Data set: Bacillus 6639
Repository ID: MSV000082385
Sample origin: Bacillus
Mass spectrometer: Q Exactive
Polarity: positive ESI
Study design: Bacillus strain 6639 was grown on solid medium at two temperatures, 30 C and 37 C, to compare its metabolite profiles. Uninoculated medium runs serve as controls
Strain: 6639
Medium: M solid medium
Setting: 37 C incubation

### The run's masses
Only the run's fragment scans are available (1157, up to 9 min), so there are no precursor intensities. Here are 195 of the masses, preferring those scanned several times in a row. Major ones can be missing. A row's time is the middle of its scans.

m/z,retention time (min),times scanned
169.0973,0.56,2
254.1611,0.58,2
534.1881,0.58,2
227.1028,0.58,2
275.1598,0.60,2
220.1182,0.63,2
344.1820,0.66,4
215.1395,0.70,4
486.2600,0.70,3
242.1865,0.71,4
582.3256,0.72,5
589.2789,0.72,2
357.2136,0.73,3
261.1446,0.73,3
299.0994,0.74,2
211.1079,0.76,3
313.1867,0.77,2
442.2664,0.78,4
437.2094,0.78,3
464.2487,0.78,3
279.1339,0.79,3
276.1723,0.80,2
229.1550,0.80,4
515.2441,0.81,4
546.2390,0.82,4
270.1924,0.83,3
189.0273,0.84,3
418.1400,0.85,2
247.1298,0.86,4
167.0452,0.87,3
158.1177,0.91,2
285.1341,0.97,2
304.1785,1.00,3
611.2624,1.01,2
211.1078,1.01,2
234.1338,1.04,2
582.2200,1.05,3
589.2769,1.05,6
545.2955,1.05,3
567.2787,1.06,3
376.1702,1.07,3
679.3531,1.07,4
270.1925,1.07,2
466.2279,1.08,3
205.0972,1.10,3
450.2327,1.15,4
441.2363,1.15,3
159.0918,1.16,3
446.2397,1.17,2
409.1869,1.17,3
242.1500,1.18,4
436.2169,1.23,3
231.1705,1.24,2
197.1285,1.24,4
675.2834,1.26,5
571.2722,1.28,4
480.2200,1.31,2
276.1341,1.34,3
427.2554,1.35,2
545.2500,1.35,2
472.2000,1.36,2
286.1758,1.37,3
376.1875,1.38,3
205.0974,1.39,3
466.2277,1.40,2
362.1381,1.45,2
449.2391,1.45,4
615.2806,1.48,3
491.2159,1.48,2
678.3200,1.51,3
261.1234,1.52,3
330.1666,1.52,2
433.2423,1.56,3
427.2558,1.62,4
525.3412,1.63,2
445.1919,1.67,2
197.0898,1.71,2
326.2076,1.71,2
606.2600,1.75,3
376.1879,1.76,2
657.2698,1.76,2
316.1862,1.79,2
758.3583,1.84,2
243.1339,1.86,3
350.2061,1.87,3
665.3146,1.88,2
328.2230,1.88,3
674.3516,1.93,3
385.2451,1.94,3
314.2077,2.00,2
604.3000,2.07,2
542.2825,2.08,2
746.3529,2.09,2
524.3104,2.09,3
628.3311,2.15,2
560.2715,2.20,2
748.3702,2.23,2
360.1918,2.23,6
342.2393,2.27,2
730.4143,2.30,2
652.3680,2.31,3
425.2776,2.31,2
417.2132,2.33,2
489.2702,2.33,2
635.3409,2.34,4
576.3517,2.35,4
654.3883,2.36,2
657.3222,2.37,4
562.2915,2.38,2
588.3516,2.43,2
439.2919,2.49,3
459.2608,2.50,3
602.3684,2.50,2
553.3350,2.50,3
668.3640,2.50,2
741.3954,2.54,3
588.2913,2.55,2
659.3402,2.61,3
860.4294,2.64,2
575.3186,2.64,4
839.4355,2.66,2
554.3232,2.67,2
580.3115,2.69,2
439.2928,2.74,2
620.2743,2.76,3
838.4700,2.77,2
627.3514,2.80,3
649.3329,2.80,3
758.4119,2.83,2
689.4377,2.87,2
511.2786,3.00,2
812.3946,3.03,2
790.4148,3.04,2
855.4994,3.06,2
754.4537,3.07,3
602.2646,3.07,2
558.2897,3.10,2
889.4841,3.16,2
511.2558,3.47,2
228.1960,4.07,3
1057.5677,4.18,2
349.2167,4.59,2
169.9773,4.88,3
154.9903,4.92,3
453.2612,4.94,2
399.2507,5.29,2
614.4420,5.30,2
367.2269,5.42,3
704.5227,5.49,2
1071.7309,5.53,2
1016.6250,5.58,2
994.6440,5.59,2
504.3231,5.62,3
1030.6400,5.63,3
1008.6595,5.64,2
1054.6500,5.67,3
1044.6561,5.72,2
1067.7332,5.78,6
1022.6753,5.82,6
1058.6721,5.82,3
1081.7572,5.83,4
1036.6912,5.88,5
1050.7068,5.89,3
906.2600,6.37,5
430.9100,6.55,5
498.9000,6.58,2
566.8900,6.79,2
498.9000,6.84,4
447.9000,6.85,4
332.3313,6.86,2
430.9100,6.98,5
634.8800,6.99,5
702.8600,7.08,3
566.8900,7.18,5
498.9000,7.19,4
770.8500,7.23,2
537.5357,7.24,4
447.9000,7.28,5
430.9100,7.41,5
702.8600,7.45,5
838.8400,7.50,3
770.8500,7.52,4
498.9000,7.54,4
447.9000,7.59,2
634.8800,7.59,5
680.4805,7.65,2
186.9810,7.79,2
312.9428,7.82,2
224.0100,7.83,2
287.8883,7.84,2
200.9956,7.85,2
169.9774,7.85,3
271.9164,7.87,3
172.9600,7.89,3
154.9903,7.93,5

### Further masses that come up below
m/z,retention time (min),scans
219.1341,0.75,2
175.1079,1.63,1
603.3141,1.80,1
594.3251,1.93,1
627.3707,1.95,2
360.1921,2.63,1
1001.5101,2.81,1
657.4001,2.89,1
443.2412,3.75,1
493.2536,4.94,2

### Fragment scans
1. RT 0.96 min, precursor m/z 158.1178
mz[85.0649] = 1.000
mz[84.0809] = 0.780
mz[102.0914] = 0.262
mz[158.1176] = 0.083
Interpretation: [M+H]+ of C8H15NO2; best candidate, uncertain: N-(4-oxopentyl)propanamide, CCC(=O)NCCCC(C)=O.
Chance of each structure for C8H15NO2 [M+H]+:
  N-(4-oxopentyl)propanamide, CCC(=O)NCCCC(C)=O, p=0.70
  not listed, p=0.30
Peak assignments:
  m/z 84.0809 C5H10N+
  m/z 85.0649 C5H9O+
  m/z 102.0914 C5H12NO+
  m/z 158.1176 precursor

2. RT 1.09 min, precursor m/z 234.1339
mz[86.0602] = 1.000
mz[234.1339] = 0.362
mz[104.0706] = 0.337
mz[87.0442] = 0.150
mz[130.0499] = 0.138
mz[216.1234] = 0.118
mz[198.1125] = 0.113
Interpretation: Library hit: Hopantenic acid; C10H19NO5; [M+H]+; CC(C)(CO)C(O)C(=O)NCCCC(=O)O. (Carboxylic acids and derivatives).
Peak assignments:
  m/z 86.0602 C4H8NO+
  m/z 87.0442 C4H7O2+
  m/z 104.0706 C4H10NO2+
  m/z 130.0499 C5H8NO3+
  m/z 198.1125 C10H16NO3+
  m/z 216.1234 C10H18NO4+
  m/z 234.1339 precursor

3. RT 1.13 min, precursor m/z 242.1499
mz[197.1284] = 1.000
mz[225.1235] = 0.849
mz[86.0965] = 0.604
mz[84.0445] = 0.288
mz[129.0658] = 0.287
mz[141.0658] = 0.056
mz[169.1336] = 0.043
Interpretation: Tentatively CC(C)CC1NC(=O)C(CCC(N)=O)NC1=O or a related isomer (C11H19N3O3, [M+H]+). Class: Carboxylic acids and derivatives.
Peak assignments:
  m/z 84.0445 C4H6NO+
  m/z 86.0965 C5H12N+
  m/z 129.0658 C5H9N2O2+
  m/z 141.0658 C6H9N2O2+
  m/z 169.1336 C9H17N2O+
  m/z 197.1284 C10H17N2O2+
  m/z 225.1235 C11H17N2O3+

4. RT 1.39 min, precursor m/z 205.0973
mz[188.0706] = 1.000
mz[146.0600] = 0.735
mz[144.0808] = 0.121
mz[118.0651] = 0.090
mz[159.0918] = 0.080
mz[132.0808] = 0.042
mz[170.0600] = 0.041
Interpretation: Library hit: Tryptophan; C11H12N2O2; [M+H]+; NC(Cc1c[nH]c2ccccc12)C(=O)O. Could also be O=C(O)CNCc1c[nH]c2ccccc12. Belongs to Organoheterocyclic compounds > Indoles and derivatives.
Peak assignments:
  m/z 118.0651 C8H8N+
  m/z 132.0808 C9H10N+
  m/z 144.0808 C10H10N+
  m/z 146.0600 C9H8NO+
  m/z 159.0918 C10H11N2+
  m/z 170.0600 C11H8NO+
  m/z 188.0706 C11H10NO2+

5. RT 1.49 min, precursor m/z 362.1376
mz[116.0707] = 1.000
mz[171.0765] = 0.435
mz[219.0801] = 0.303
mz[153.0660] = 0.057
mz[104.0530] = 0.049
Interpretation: Tentatively Asp-Met-Pro, CSCCC(NC(=O)C(N)CC(=O)O)C(=O)N1CCCC1C(=O)O or a related isomer (C14H23N3O6S, [M+H]+). Class: Carboxylic acids and derivatives.
Chance of each structure for C14H23N3O6S [M+H]+:
  Asp-Met-Pro, CSCCC(NC(=O)C(N)CC(=O)O)C(=O)N1CCCC1C(=O)O, p=0.41
  Met-Asp-Pro, CSCCC(N)C(=O)NC(CC(=O)O)C(=O)N1CCCC1C(=O)O, p=0.04
  not listed, p=0.55
Peak assignments:
  m/z 104.0530 C4H10NS+
  m/z 116.0707 C5H10NO2+
  m/z 153.0660 C7H9N2O2+
  m/z 171.0765 C7H11N2O3+
  m/z 219.0801 C8H15N2O3S+

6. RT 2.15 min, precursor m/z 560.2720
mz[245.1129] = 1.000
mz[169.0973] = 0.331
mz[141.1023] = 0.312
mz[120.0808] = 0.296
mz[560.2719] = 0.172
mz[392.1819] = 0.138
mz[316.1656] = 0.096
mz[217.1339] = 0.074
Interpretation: [M+H]+ of C27H37N5O8; probably CC(N)C(=O)N1CCCC1C(=O)NC(Cc1ccccc1)C(=O)N1CCCC1C(=O)NC(CCC(=O)O)C(=O)O or a near isomer. Class: Polypeptides.
Peak assignments:
  m/z 120.0808 C8H10N+
  m/z 141.1023 C7H13N2O+
  m/z 169.0973 C8H13N2O2+
  m/z 217.1339 C13H17N2O+
  m/z 245.1129 C10H17N2O5+
  m/z 316.1656 C17H22N3O3+
  m/z 392.1819 C19H26N3O6+
  m/z 560.2719 precursor

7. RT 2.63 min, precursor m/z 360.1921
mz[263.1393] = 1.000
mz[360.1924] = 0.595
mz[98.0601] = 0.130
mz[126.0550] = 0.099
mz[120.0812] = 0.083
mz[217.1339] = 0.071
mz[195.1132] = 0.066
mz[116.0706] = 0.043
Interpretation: Tentatively Pro-Pro-Phe, O=C(O)C(Cc1ccccc1)NC(=O)C1CCCN1C(=O)C1CCCN1 or a related isomer (C19H25N3O4, [M+H]+). Class: Polypeptides.
Peak assignments:
  m/z 98.0601 C5H8NO+
  m/z 116.0706 C5H10NO2+
  m/z 120.0812 C8H10N+
  m/z 126.0550 C6H8NO2+
  m/z 195.1132 C10H15N2O2+
  m/z 217.1339 C13H17N2O+
  m/z 263.1393 C14H19N2O3+
  m/z 360.1924 precursor

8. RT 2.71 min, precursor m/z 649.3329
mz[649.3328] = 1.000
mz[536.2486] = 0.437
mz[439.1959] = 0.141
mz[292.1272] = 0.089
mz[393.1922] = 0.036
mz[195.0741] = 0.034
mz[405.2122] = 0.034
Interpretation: [M+Na]+ of C32H46N6O7; probably Isoleucine, L-prolyl-phenylalanyl-prolylglycyl-prolyl-, CCC(C)C(NC(=O)C1CCCN1C(=O)CNC(=O)C1CCCN1C(=O)C(Cc1ccccc1)NC(=O)C1CCCN1)C(=O)O or a near isomer. Class: Polypeptides.
Peak assignments:
  m/z 195.0741 C7H12N2NaO3+
  m/z 292.1272 C12H19N3NaO4+
  m/z 439.1959 C21H28N4NaO5+
  m/z 649.3328 precursor

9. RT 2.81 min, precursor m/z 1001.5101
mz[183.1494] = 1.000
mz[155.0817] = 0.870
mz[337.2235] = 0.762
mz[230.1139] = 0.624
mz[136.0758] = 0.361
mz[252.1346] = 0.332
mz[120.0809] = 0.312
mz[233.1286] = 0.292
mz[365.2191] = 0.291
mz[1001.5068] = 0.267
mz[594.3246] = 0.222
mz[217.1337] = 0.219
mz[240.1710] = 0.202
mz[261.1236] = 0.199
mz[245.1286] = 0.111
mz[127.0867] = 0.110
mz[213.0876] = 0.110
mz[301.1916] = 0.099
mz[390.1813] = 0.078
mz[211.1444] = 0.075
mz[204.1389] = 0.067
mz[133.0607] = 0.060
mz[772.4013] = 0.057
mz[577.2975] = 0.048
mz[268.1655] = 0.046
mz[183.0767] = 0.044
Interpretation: Tentatively CCC(C)C(NC(=O)C1CCCN1C(=O)CNC(=O)C1CCCN1C(=O)C(Cc1ccccc1)NC(=O)C1CCCN1C(=O)C(N)Cc1ccc(O)cc1)C(=O)N1CCCC1C(=O)NC(CC(N)=O)C(=O)O or a related isomer (C50H68N10O12, [M+H]+).
Chance of each structure for C50H68N10O12 [M+H]+:
  CCC(C)C(NC(=O)C1CCCN1C(=O)CNC(=O)C1CCCN1C(=O)C(Cc1ccccc1)NC(=O)C1CCCN1C(=O)C(N)Cc1ccc(O)cc1)C(=O)N1CCCC1C(=O)NC(CC(N)=O)C(=O)O, p=0.39
  not listed, p=0.61
Peak assignments:
  m/z 120.0809 C8H10N+
  m/z 127.0867 C6H11N2O+
  m/z 133.0607 C4H9N2O3+
  m/z 136.0758 C8H10NO+
  m/z 155.0817 C7H11N2O2+
  m/z 183.0767 C8H11N2O3+
  m/z 183.1494 C10H19N2O+
  m/z 204.1389 C13H18NO+
  m/z 211.1444 C11H19N2O2+
  m/z 217.1337 C13H17N2O+
  m/z 230.1139 C9H16N3O4+
  m/z 233.1286 C13H17N2O2+
  m/z 240.1710 C12H22N3O2+
  m/z 245.1286 C14H17N2O2+
  m/z 252.1346 C12H18N3O3+
  m/z 261.1236 C14H17N2O3+
  m/z 268.1655 C13H22N3O3+
  m/z 301.1916 C18H25N2O2+
  m/z 390.1813 C23H24N3O3+
  m/z 1001.5068 precursor

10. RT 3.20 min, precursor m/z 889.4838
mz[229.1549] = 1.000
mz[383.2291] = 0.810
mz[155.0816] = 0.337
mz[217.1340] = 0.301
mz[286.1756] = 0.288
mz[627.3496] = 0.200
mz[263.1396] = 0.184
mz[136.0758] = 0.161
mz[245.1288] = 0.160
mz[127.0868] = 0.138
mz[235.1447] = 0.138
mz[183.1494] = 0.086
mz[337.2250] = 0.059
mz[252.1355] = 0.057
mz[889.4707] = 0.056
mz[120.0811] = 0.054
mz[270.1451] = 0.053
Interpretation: Tentatively CCC(C)C(NC(=O)C1CCCN1C(=O)CNC(=O)C1CCCN1C(=O)C(Cc1ccccc1)NC(=O)C1CCCN1C(=O)C(Cc1ccc(O)cc1)NC(=O)C(N)C(C)C)C(=O)O or a related isomer (C46H64N8O10, [M+H]+). Class: Carboxylic acids and derivatives.
Chance of each structure for C46H64N8O10 [M+H]+:
  CCC(C)C(NC(=O)C1CCCN1C(=O)CNC(=O)C1CCCN1C(=O)C(Cc1ccccc1)NC(=O)C1CCCN1C(=O)C(Cc1ccc(O)cc1)NC(=O)C(N)C(C)C)C(=O)O, p=0.37
  CCC(C)C(NC(=O)C1CCCN1C(=O)CNC(=O)C1CCCN1C(=O)C(Cc1ccccc1)NC(=O)C1CCCN1C(=O)C(NC(=O)C(N)Cc1ccc(O)cc1)C(C)C)C(=O)O (in silico), p=0.03
  not listed, p=0.60
Peak assignments:
  m/z 120.0811 C8H10N+
  m/z 127.0868 C6H11N2O+
  m/z 136.0758 C8H10NO+
  m/z 155.0816 C7H11N2O2+
  m/z 183.1494 C10H19N2O+
  m/z 217.1340 C13H17N2O+
  m/z 229.1549 C11H21N2O3+
  m/z 235.1447 C13H19N2O2+
  m/z 245.1288 C14H17N2O2+
  m/z 263.1396 C14H19N2O3+
  m/z 270.1451 C12H20N3O4+
  m/z 286.1756 C13H24N3O4+

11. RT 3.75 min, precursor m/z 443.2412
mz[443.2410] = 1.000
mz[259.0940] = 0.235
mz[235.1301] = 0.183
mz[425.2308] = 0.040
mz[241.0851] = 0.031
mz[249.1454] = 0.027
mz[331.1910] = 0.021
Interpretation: A weak lead: FA 24:6;O4, C24H36O6, [M+Na]+.
Peak assignments:
  m/z 235.1301 C12H20NaO3+
  m/z 241.0851 C15H13O3+
  m/z 249.1454 C13H22NaO3+
  m/z 259.0940 C13H16NaO4+
  m/z 331.1910 C20H27O4+
  m/z 425.2308 C24H34NaO5+
  m/z 443.2410 precursor

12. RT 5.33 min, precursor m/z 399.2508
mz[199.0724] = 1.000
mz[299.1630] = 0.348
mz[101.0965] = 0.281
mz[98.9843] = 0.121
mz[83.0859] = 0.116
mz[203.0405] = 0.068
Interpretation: [M+H]+ of Tri(butoxyethyl)phosphate (C18H39O7P); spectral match. CCCCOCCOP(=O)(OCCOCCCC)OCCOCCCC Regioisomers cannot be ruled out by MS2. Belongs to Organic acids and derivatives / Organic phosphoric acids and derivatives.
Peak assignments:
  m/z 83.0859 C6H11+
  m/z 98.9843 H4O4P+
  m/z 101.0965 C6H13O+
  m/z 199.0724 C6H16O5P+
  m/z 299.1630 C12H28O6P+

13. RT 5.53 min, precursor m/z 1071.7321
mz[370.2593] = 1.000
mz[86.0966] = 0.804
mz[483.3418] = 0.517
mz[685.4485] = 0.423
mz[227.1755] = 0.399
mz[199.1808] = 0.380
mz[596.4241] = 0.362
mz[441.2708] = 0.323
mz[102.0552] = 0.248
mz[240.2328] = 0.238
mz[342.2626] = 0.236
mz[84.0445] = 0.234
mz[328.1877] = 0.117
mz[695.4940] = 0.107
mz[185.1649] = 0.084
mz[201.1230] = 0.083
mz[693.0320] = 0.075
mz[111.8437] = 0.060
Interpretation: Tentatively CCC(C)CCCCCCCCC(O)CC(=O)NC(CCC(=O)O)C(=O)NC(CC(C)C)C(=O)NC(CC(C)C)C(=O)NC(C(=O)NC(CC(=O)O)C(=O)NC(CC(C)C)C(=O)NC(CC(C)C)C(=O)O)C(C)C or a related isomer (C53H95N7O14, [M+NH4]+). Class: Carboxylic acids and derivatives.
Chance of each structure for C53H95N7O14 [M+NH4]+:
  CCC(C)CCCCCCCCC(O)CC(=O)NC(CCC(=O)O)C(=O)NC(CC(C)C)C(=O)NC(CC(C)C)C(=O)NC(C(=O)NC(CC(=O)O)C(=O)NC(CC(C)C)C(=O)NC(CC(C)C)C(=O)O)C(C)C, p=0.20
  CC(C)CCCCCCCCCC(O)CC(=O)NC(CCC(=O)O)C(=O)NC(CC(C)C)C(=O)NC(CC(C)C)C(=O)NC(C(=O)NC(CC(=O)O)C(=O)NC(CC(C)C)C(=O)NC(CC(C)C)C(=O)O)C(C)C, p=0.10
  Gageostatin B, CCC(C)CC(C)CCCCCC(O)CC(=O)NC(CCC(=O)O)C(=O)NC(CC(C)C)C(=O)NC(CC(C)C)C(=O)NC(C(=O)NC(CC(=O)O)C(=O)NC(CC(C)C)C(=O)NC(CC(C)C)C(=O)O)C(C)C, p=0.05
  not listed, p=0.65
Peak assignments:
  m/z 84.0445 C4H6NO+
  m/z 86.0966 C5H12N+
  m/z 102.0552 C4H8NO2+
  m/z 185.1649 C10H21N2O+
  m/z 199.1808 C11H23N2O+
  m/z 201.1230 C9H17N2O3+
  m/z 227.1755 C12H23N2O2+
  m/z 240.2328 C15H30NO+
  m/z 596.4241 C27H58N5O9+

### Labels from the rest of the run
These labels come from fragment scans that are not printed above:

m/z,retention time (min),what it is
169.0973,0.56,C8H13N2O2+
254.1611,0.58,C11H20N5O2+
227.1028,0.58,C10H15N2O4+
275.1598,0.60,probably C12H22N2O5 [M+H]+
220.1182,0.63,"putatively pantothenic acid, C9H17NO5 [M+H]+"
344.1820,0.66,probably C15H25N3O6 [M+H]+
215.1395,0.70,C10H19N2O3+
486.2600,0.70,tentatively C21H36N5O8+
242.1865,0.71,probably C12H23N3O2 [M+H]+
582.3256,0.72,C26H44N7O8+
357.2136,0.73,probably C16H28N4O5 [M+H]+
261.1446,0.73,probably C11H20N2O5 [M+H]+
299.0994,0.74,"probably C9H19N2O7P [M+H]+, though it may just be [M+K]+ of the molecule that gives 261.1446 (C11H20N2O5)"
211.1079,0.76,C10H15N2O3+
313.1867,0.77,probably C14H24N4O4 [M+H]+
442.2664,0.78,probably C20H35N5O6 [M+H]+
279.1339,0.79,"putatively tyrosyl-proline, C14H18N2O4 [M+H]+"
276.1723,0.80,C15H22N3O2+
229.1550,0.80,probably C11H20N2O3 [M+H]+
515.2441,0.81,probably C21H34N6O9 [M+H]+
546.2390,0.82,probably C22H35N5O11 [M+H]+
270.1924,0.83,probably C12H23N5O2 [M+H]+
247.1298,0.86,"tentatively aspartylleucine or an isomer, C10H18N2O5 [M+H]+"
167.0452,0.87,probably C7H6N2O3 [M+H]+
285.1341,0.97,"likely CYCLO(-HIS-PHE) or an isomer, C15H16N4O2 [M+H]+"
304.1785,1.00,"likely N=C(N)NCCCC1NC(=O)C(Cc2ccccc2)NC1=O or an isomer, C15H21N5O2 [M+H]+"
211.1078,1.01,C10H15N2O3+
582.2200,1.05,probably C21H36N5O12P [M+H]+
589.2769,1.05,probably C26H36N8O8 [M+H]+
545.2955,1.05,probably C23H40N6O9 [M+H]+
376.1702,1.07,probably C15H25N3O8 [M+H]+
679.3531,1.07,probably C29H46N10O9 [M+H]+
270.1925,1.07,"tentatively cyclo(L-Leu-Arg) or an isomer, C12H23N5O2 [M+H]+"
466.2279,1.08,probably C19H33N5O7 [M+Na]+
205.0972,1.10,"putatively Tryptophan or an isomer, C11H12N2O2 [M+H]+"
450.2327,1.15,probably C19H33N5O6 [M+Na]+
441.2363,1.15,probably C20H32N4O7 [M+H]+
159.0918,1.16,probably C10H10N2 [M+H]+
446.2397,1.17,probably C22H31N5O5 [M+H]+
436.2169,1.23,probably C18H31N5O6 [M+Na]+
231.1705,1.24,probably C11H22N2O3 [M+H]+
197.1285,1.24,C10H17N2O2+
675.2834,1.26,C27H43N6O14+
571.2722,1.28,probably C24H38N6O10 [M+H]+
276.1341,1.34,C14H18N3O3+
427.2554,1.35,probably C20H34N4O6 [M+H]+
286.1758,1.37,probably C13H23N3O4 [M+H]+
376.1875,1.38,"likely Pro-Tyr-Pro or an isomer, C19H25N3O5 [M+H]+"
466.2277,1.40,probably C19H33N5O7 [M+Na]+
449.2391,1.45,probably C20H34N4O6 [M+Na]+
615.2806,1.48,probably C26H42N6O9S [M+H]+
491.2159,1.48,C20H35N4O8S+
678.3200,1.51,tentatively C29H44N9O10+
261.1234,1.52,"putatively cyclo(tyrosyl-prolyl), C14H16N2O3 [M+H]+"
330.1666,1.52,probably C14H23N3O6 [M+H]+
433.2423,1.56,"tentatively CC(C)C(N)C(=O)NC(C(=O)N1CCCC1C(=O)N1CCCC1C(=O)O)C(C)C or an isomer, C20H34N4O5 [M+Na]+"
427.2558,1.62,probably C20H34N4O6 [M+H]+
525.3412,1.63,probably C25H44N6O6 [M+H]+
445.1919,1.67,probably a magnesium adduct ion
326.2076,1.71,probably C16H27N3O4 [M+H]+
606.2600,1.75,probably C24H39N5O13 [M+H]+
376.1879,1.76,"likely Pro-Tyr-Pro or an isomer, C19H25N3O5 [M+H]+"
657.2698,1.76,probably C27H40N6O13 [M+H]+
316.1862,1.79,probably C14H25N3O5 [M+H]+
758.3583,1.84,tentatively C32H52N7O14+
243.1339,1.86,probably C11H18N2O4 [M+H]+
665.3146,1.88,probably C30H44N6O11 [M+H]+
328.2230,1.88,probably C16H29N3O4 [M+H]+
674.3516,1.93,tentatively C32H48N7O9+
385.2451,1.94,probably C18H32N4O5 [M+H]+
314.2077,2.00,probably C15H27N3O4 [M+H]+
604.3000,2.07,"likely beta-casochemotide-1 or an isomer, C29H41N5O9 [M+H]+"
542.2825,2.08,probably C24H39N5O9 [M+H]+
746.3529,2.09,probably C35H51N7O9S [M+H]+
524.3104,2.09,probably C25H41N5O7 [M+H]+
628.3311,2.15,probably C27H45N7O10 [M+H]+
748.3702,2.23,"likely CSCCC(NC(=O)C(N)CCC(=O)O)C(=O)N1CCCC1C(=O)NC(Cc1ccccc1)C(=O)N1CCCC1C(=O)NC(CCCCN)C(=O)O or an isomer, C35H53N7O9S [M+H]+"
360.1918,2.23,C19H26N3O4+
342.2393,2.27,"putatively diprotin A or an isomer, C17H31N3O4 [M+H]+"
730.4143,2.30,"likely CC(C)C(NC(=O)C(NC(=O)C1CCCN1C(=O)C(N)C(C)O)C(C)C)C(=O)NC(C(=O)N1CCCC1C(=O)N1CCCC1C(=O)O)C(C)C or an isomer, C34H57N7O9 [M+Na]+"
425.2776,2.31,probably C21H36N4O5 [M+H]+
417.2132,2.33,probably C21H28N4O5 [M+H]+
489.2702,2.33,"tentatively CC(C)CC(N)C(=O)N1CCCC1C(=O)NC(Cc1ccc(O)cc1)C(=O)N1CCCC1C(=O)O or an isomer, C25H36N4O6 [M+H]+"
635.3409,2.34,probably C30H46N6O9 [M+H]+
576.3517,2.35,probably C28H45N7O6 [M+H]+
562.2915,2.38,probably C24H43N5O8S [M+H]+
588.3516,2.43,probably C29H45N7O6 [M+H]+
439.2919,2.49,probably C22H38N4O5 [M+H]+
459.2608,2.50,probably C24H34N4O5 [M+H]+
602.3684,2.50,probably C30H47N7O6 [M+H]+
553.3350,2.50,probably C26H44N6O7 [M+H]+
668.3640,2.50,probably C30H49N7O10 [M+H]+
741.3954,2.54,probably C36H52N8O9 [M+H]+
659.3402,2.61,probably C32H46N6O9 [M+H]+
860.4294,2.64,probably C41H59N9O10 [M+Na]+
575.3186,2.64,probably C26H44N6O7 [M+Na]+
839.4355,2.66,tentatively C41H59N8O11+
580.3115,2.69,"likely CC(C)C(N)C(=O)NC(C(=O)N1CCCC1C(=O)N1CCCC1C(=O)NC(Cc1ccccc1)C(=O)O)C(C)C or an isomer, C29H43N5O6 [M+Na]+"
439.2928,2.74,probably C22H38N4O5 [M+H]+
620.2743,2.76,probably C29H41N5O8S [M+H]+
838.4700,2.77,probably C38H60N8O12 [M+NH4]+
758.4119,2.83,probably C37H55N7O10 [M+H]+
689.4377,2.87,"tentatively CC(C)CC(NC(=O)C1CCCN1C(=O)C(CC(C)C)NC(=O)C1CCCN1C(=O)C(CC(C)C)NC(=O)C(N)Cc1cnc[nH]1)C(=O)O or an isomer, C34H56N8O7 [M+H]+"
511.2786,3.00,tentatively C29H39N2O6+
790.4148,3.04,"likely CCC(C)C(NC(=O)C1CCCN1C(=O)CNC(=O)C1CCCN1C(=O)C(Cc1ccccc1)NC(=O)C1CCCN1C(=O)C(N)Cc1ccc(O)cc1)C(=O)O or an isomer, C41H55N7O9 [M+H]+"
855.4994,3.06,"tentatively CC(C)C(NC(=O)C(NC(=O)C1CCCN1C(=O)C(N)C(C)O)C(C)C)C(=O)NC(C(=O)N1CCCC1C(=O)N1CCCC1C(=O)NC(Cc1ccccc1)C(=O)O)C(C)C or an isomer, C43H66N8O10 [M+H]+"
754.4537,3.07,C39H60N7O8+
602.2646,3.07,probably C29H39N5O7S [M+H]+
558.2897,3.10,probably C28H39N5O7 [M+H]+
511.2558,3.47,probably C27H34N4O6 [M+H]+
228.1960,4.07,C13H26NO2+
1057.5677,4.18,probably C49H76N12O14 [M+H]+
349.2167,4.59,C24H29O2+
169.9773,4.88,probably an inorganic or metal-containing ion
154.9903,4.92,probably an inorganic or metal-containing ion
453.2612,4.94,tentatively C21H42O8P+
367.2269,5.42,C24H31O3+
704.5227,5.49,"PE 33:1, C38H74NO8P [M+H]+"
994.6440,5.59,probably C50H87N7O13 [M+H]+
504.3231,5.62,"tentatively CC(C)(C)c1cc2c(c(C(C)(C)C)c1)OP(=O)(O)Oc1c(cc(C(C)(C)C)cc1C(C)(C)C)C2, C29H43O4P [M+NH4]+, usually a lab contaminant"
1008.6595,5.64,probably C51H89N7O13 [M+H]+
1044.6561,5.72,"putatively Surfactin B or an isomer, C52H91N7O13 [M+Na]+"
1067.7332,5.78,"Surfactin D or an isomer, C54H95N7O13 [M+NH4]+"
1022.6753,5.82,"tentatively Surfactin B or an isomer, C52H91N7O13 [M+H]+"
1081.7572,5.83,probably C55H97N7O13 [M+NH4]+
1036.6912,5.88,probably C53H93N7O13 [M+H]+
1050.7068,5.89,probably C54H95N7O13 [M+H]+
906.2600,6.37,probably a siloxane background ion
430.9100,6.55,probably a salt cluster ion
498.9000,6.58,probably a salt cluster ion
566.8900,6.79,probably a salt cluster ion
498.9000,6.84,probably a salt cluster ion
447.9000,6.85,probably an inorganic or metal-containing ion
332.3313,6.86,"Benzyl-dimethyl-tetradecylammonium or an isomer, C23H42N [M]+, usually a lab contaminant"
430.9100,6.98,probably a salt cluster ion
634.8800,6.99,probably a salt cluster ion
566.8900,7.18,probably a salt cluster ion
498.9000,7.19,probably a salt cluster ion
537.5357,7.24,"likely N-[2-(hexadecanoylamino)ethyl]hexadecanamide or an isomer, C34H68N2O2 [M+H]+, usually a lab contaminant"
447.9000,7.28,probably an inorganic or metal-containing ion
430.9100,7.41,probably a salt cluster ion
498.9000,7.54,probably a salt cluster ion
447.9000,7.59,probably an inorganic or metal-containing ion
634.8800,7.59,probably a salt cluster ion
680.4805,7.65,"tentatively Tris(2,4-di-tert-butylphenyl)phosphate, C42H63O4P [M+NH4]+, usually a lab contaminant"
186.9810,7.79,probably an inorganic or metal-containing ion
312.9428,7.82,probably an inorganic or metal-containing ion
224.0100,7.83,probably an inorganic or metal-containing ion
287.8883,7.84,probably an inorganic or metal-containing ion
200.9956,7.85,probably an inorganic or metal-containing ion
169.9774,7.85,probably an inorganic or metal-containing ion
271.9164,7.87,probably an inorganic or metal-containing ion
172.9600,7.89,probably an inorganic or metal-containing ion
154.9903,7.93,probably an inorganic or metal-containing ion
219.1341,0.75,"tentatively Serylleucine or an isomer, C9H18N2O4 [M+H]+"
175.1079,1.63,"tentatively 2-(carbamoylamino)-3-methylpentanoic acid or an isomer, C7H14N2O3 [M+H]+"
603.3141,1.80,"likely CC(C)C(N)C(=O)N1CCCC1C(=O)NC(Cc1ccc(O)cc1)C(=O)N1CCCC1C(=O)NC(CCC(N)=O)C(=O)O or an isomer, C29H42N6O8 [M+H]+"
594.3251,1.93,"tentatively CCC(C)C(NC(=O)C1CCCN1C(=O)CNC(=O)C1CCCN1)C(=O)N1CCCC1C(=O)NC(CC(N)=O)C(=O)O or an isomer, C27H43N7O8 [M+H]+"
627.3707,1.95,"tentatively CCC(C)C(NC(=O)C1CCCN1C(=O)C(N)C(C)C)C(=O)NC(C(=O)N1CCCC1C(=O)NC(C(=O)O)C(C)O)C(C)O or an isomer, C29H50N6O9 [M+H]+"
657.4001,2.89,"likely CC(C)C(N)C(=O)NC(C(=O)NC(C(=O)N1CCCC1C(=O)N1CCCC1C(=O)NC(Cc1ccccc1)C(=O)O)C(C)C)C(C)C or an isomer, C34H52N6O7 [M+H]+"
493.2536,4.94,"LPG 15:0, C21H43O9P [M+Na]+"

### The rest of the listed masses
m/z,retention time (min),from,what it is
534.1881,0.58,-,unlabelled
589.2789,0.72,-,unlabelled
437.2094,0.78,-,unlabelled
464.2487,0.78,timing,probably [M+Na]+ of the molecule that gives 442.2664 (C20H35N5O6)
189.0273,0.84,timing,probably [M+Na]+ of the molecule that gives 167.0452 (C7H6N2O3)
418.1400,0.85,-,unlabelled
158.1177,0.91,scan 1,"tentatively N-(4-oxopentyl)propanamide, C8H15NO2 [M+H]+"
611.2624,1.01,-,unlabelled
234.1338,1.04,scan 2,"putatively Hopantenic acid, C10H19NO5 [M+H]+"
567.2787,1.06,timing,probably [M+Na]+ of the molecule that gives 545.2955 (C23H40N6O9)
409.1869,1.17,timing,probably [2M+H]+ of the molecule that gives 205.0972 (putatively Tryptophan or an isomer)
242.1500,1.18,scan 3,"tentatively CC(C)CC1NC(=O)C(CCC(N)=O)NC1=O or an isomer, C11H19N3O3 [M+H]+"
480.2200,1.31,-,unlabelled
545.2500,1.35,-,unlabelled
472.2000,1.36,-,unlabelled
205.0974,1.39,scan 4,"putatively Tryptophan or an isomer, C11H12N2O2 [M+H]+"
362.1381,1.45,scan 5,"tentatively Asp-Met-Pro or an isomer, C14H23N3O6S [M+H]+"
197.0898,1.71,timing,probably [M+Na]+ of the molecule that gives 175.1079 (tentatively 2-(carbamoylamino)-3-methylpentanoic acid or an isomer)
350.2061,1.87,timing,probably [M+Na]+ of the molecule that gives 328.2230 (C16H29N3O4)
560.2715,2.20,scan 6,"likely CC(N)C(=O)N1CCCC1C(=O)NC(Cc1ccccc1)C(=O)N1CCCC1C(=O)NC(CCC(=O)O)C(=O)O or an isomer, C27H37N5O8 [M+H]+"
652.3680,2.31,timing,probably [M+NH4]+ of the molecule that gives 635.3409 (C30H46N6O9)
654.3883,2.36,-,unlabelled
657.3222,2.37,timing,probably [M+Na]+ of the molecule that gives 635.3409 (C30H46N6O9)
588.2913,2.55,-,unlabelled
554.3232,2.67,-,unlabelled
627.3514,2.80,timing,probably [M+H]+ of the molecule that gives 649.3329 (C32H46N6O7)
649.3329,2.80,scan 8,"likely Isoleucine, L-prolyl-phenylalanyl-prolylglycyl-prolyl- or an isomer, C32H46N6O7 [M+Na]+"
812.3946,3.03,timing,probably [M+Na]+ of the molecule that gives 790.4148 (C41H55N7O9)
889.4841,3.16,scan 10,"tentatively CCC(C)C(NC(=O)C1CCCN1C(=O)CNC(=O)C1CCCN1C(=O)C(Cc1ccccc1)NC(=O)C1CCCN1C(=O)C(Cc1ccc(O)cc1)NC(=O)C(N)C(C)C)C(=O)O or an isomer, C46H64N8O10 [M+H]+"
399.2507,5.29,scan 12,"putatively Tri(butoxyethyl)phosphate, C18H39O7P [M+H]+, usually a lab contaminant"
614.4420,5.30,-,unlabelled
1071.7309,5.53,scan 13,"tentatively CCC(C)CCCCCCCCC(O)CC(=O)NC(CCC(=O)O)C(=O)NC(CC(C)C)C(=O)NC(CC(C)C)C(=O)NC(C(=O)NC(CC(=O)O)C(=O)NC(CC(C)C)C(=O)NC(CC(C)C)C(=O)O)C(C)C or an isomer, C53H95N7O14 [M+NH4]+"
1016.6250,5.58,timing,probably [M+Na]+ of the molecule that gives 994.6440 (C50H87N7O13)
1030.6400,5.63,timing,probably [M+Na]+ of the molecule that gives 1008.6595 (C51H89N7O13)
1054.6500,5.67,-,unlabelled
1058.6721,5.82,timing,probably [M+Na]+ of the molecule that gives 1036.6912 (C53H93N7O13)
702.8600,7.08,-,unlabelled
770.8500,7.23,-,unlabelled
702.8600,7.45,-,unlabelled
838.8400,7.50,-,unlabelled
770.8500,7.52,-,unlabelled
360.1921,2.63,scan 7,"tentatively Pro-Pro-Phe or an isomer, C19H25N3O4 [M+H]+"
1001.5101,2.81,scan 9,"tentatively CCC(C)C(NC(=O)C1CCCN1C(=O)CNC(=O)C1CCCN1C(=O)C(Cc1ccccc1)NC(=O)C1CCCN1C(=O)C(N)Cc1ccc(O)cc1)C(=O)N1CCCC1C(=O)NC(CC(N)=O)C(=O)O or an isomer, C50H68N10O12 [M+H]+"
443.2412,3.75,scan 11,"tentatively FA 24:6;O4, C24H36O6 [M+Na]+"

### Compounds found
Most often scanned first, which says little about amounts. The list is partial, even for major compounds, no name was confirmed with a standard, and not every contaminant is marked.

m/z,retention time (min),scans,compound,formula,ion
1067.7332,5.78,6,Surfactin D or an isomer,C54H95N7O13,[M+NH4]+
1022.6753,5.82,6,tentatively Surfactin B or an isomer,C52H91N7O13,[M+H]+
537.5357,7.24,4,"likely N-[2-(hexadecanoylamino)ethyl]hexadecanamide or an isomer, usually a lab contaminant",C34H68N2O2,[M+H]+
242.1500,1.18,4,tentatively CC(C)CC1NC(=O)C(CCC(N)=O)NC1=O or an isomer,C11H19N3O3,[M+H]+
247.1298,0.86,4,tentatively aspartylleucine or an isomer,C10H18N2O5,[M+H]+
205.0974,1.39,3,putatively Tryptophan or an isomer,C11H12N2O2,[M+H]+
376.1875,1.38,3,likely Pro-Tyr-Pro or an isomer,C19H25N3O5,[M+H]+
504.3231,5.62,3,"tentatively CC(C)(C)c1cc2c(c(C(C)(C)C)c1)OP(=O)(O)Oc1c(cc(C(C)(C)C)cc1C(C)(C)C)C2, usually a lab contaminant",C29H43O4P,[M+NH4]+
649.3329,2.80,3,"likely Isoleucine, L-prolyl-phenylalanyl-prolylglycyl-prolyl- or an isomer",C32H46N6O7,[M+Na]+
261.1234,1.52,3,putatively cyclo(tyrosyl-prolyl),C14H16N2O3,[M+H]+
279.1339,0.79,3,putatively tyrosyl-proline,C14H18N2O4,[M+H]+
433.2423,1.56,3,tentatively CC(C)C(N)C(=O)NC(C(=O)N1CCCC1C(=O)N1CCCC1C(=O)O)C(C)C or an isomer,C20H34N4O5,[M+Na]+
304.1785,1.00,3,likely N=C(N)NCCCC1NC(=O)C(Cc2ccccc2)NC1=O or an isomer,C15H21N5O2,[M+H]+
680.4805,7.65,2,"tentatively Tris(2,4-di-tert-butylphenyl)phosphate, usually a lab contaminant",C42H63O4P,[M+NH4]+
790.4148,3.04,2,likely CCC(C)C(NC(=O)C1CCCN1C(=O)CNC(=O)C1CCCN1C(=O)C(Cc1ccccc1)NC(=O)C1CCCN1C(=O)C(N)Cc1ccc(O)cc1)C(=O)O or an isomer,C41H55N7O9,[M+H]+
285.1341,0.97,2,likely CYCLO(-HIS-PHE) or an isomer,C15H16N4O2,[M+H]+
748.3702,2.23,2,likely CSCCC(NC(=O)C(N)CCC(=O)O)C(=O)N1CCCC1C(=O)NC(Cc1ccccc1)C(=O)N1CCCC1C(=O)NC(CCCCN)C(=O)O or an isomer,C35H53N7O9S,[M+H]+
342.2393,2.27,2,putatively diprotin A or an isomer,C17H31N3O4,[M+H]+
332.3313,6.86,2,"Benzyl-dimethyl-tetradecylammonium or an isomer, usually a lab contaminant",C23H42N,[M]+
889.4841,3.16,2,tentatively CCC(C)C(NC(=O)C1CCCN1C(=O)CNC(=O)C1CCCN1C(=O)C(Cc1ccccc1)NC(=O)C1CCCN1C(=O)C(Cc1ccc(O)cc1)NC(=O)C(N)C(C)C)C(=O)O or an isomer,C46H64N8O10,[M+H]+
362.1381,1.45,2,tentatively Asp-Met-Pro or an isomer,C14H23N3O6S,[M+H]+
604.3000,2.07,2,likely beta-casochemotide-1 or an isomer,C29H41N5O9,[M+H]+
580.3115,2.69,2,likely CC(C)C(N)C(=O)NC(C(=O)N1CCCC1C(=O)N1CCCC1C(=O)NC(Cc1ccccc1)C(=O)O)C(C)C or an isomer,C29H43N5O6,[M+Na]+
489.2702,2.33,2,tentatively CC(C)CC(N)C(=O)N1CCCC1C(=O)NC(Cc1ccc(O)cc1)C(=O)N1CCCC1C(=O)O or an isomer,C25H36N4O6,[M+H]+
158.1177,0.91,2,tentatively N-(4-oxopentyl)propanamide,C8H15NO2,[M+H]+
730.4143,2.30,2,likely CC(C)C(NC(=O)C(NC(=O)C1CCCN1C(=O)C(N)C(C)O)C(C)C)C(=O)NC(C(=O)N1CCCC1C(=O)N1CCCC1C(=O)O)C(C)C or an isomer,C34H57N7O9,[M+Na]+
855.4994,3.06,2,tentatively CC(C)C(NC(=O)C(NC(=O)C1CCCN1C(=O)C(N)C(C)O)C(C)C)C(=O)NC(C(=O)N1CCCC1C(=O)N1CCCC1C(=O)NC(Cc1ccccc1)C(=O)O)C(C)C or an isomer,C43H66N8O10,[M+H]+
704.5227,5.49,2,PE 33:1,C38H74NO8P,[M+H]+
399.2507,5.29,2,"putatively Tri(butoxyethyl)phosphate, usually a lab contaminant",C18H39O7P,[M+H]+
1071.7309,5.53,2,tentatively CCC(C)CCCCCCCCC(O)CC(=O)NC(CCC(=O)O)C(=O)NC(CC(C)C)C(=O)NC(CC(C)C)C(=O)NC(C(=O)NC(CC(=O)O)C(=O)NC(CC(C)C)C(=O)NC(CC(C)C)C(=O)O)C(C)C or an isomer,C53H95N7O14,[M+NH4]+
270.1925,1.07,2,tentatively cyclo(L-Leu-Arg) or an isomer,C12H23N5O2,[M+H]+
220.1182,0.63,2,putatively pantothenic acid,C9H17NO5,[M+H]+
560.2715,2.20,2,likely CC(N)C(=O)N1CCCC1C(=O)NC(Cc1ccccc1)C(=O)N1CCCC1C(=O)NC(CCC(=O)O)C(=O)O or an isomer,C27H37N5O8,[M+H]+
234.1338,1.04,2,putatively Hopantenic acid,C10H19NO5,[M+H]+
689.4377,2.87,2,tentatively CC(C)CC(NC(=O)C1CCCN1C(=O)C(CC(C)C)NC(=O)C1CCCN1C(=O)C(CC(C)C)NC(=O)C(N)Cc1cnc[nH]1)C(=O)O or an isomer,C34H56N8O7,[M+H]+
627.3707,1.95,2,tentatively CCC(C)C(NC(=O)C1CCCN1C(=O)C(N)C(C)C)C(=O)NC(C(=O)N1CCCC1C(=O)NC(C(=O)O)C(C)O)C(C)O or an isomer,C29H50N6O9,[M+H]+
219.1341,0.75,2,tentatively Serylleucine or an isomer,C9H18N2O4,[M+H]+
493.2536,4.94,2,LPG 15:0,C21H43O9P,[M+Na]+
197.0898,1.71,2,tentatively 2-(carbamoylamino)-3-methylpentanoic acid or an isomer,C7H14N2O3,probably [M+Na]+
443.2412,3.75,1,tentatively FA 24:6;O4,C24H36O6,[M+Na]+
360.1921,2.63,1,tentatively Pro-Pro-Phe or an isomer,C19H25N3O4,[M+H]+
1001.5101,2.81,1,tentatively CCC(C)C(NC(=O)C1CCCN1C(=O)CNC(=O)C1CCCN1C(=O)C(Cc1ccccc1)NC(=O)C1CCCN1C(=O)C(N)Cc1ccc(O)cc1)C(=O)N1CCCC1C(=O)NC(CC(N)=O)C(=O)O or an isomer,C50H68N10O12,[M+H]+
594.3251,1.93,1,tentatively CCC(C)C(NC(=O)C1CCCN1C(=O)CNC(=O)C1CCCN1)C(=O)N1CCCC1C(=O)NC(CC(N)=O)C(=O)O or an isomer,C27H43N7O8,[M+H]+
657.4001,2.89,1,likely CC(C)C(N)C(=O)NC(C(=O)NC(C(=O)N1CCCC1C(=O)N1CCCC1C(=O)NC(Cc1ccccc1)C(=O)O)C(C)C)C(C)C or an isomer,C34H52N6O7,[M+H]+
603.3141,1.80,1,likely CC(C)C(N)C(=O)N1CCCC1C(=O)NC(Cc1ccc(O)cc1)C(=O)N1CCCC1C(=O)NC(CCC(N)=O)C(=O)O or an isomer,C29H42N6O8,[M+H]+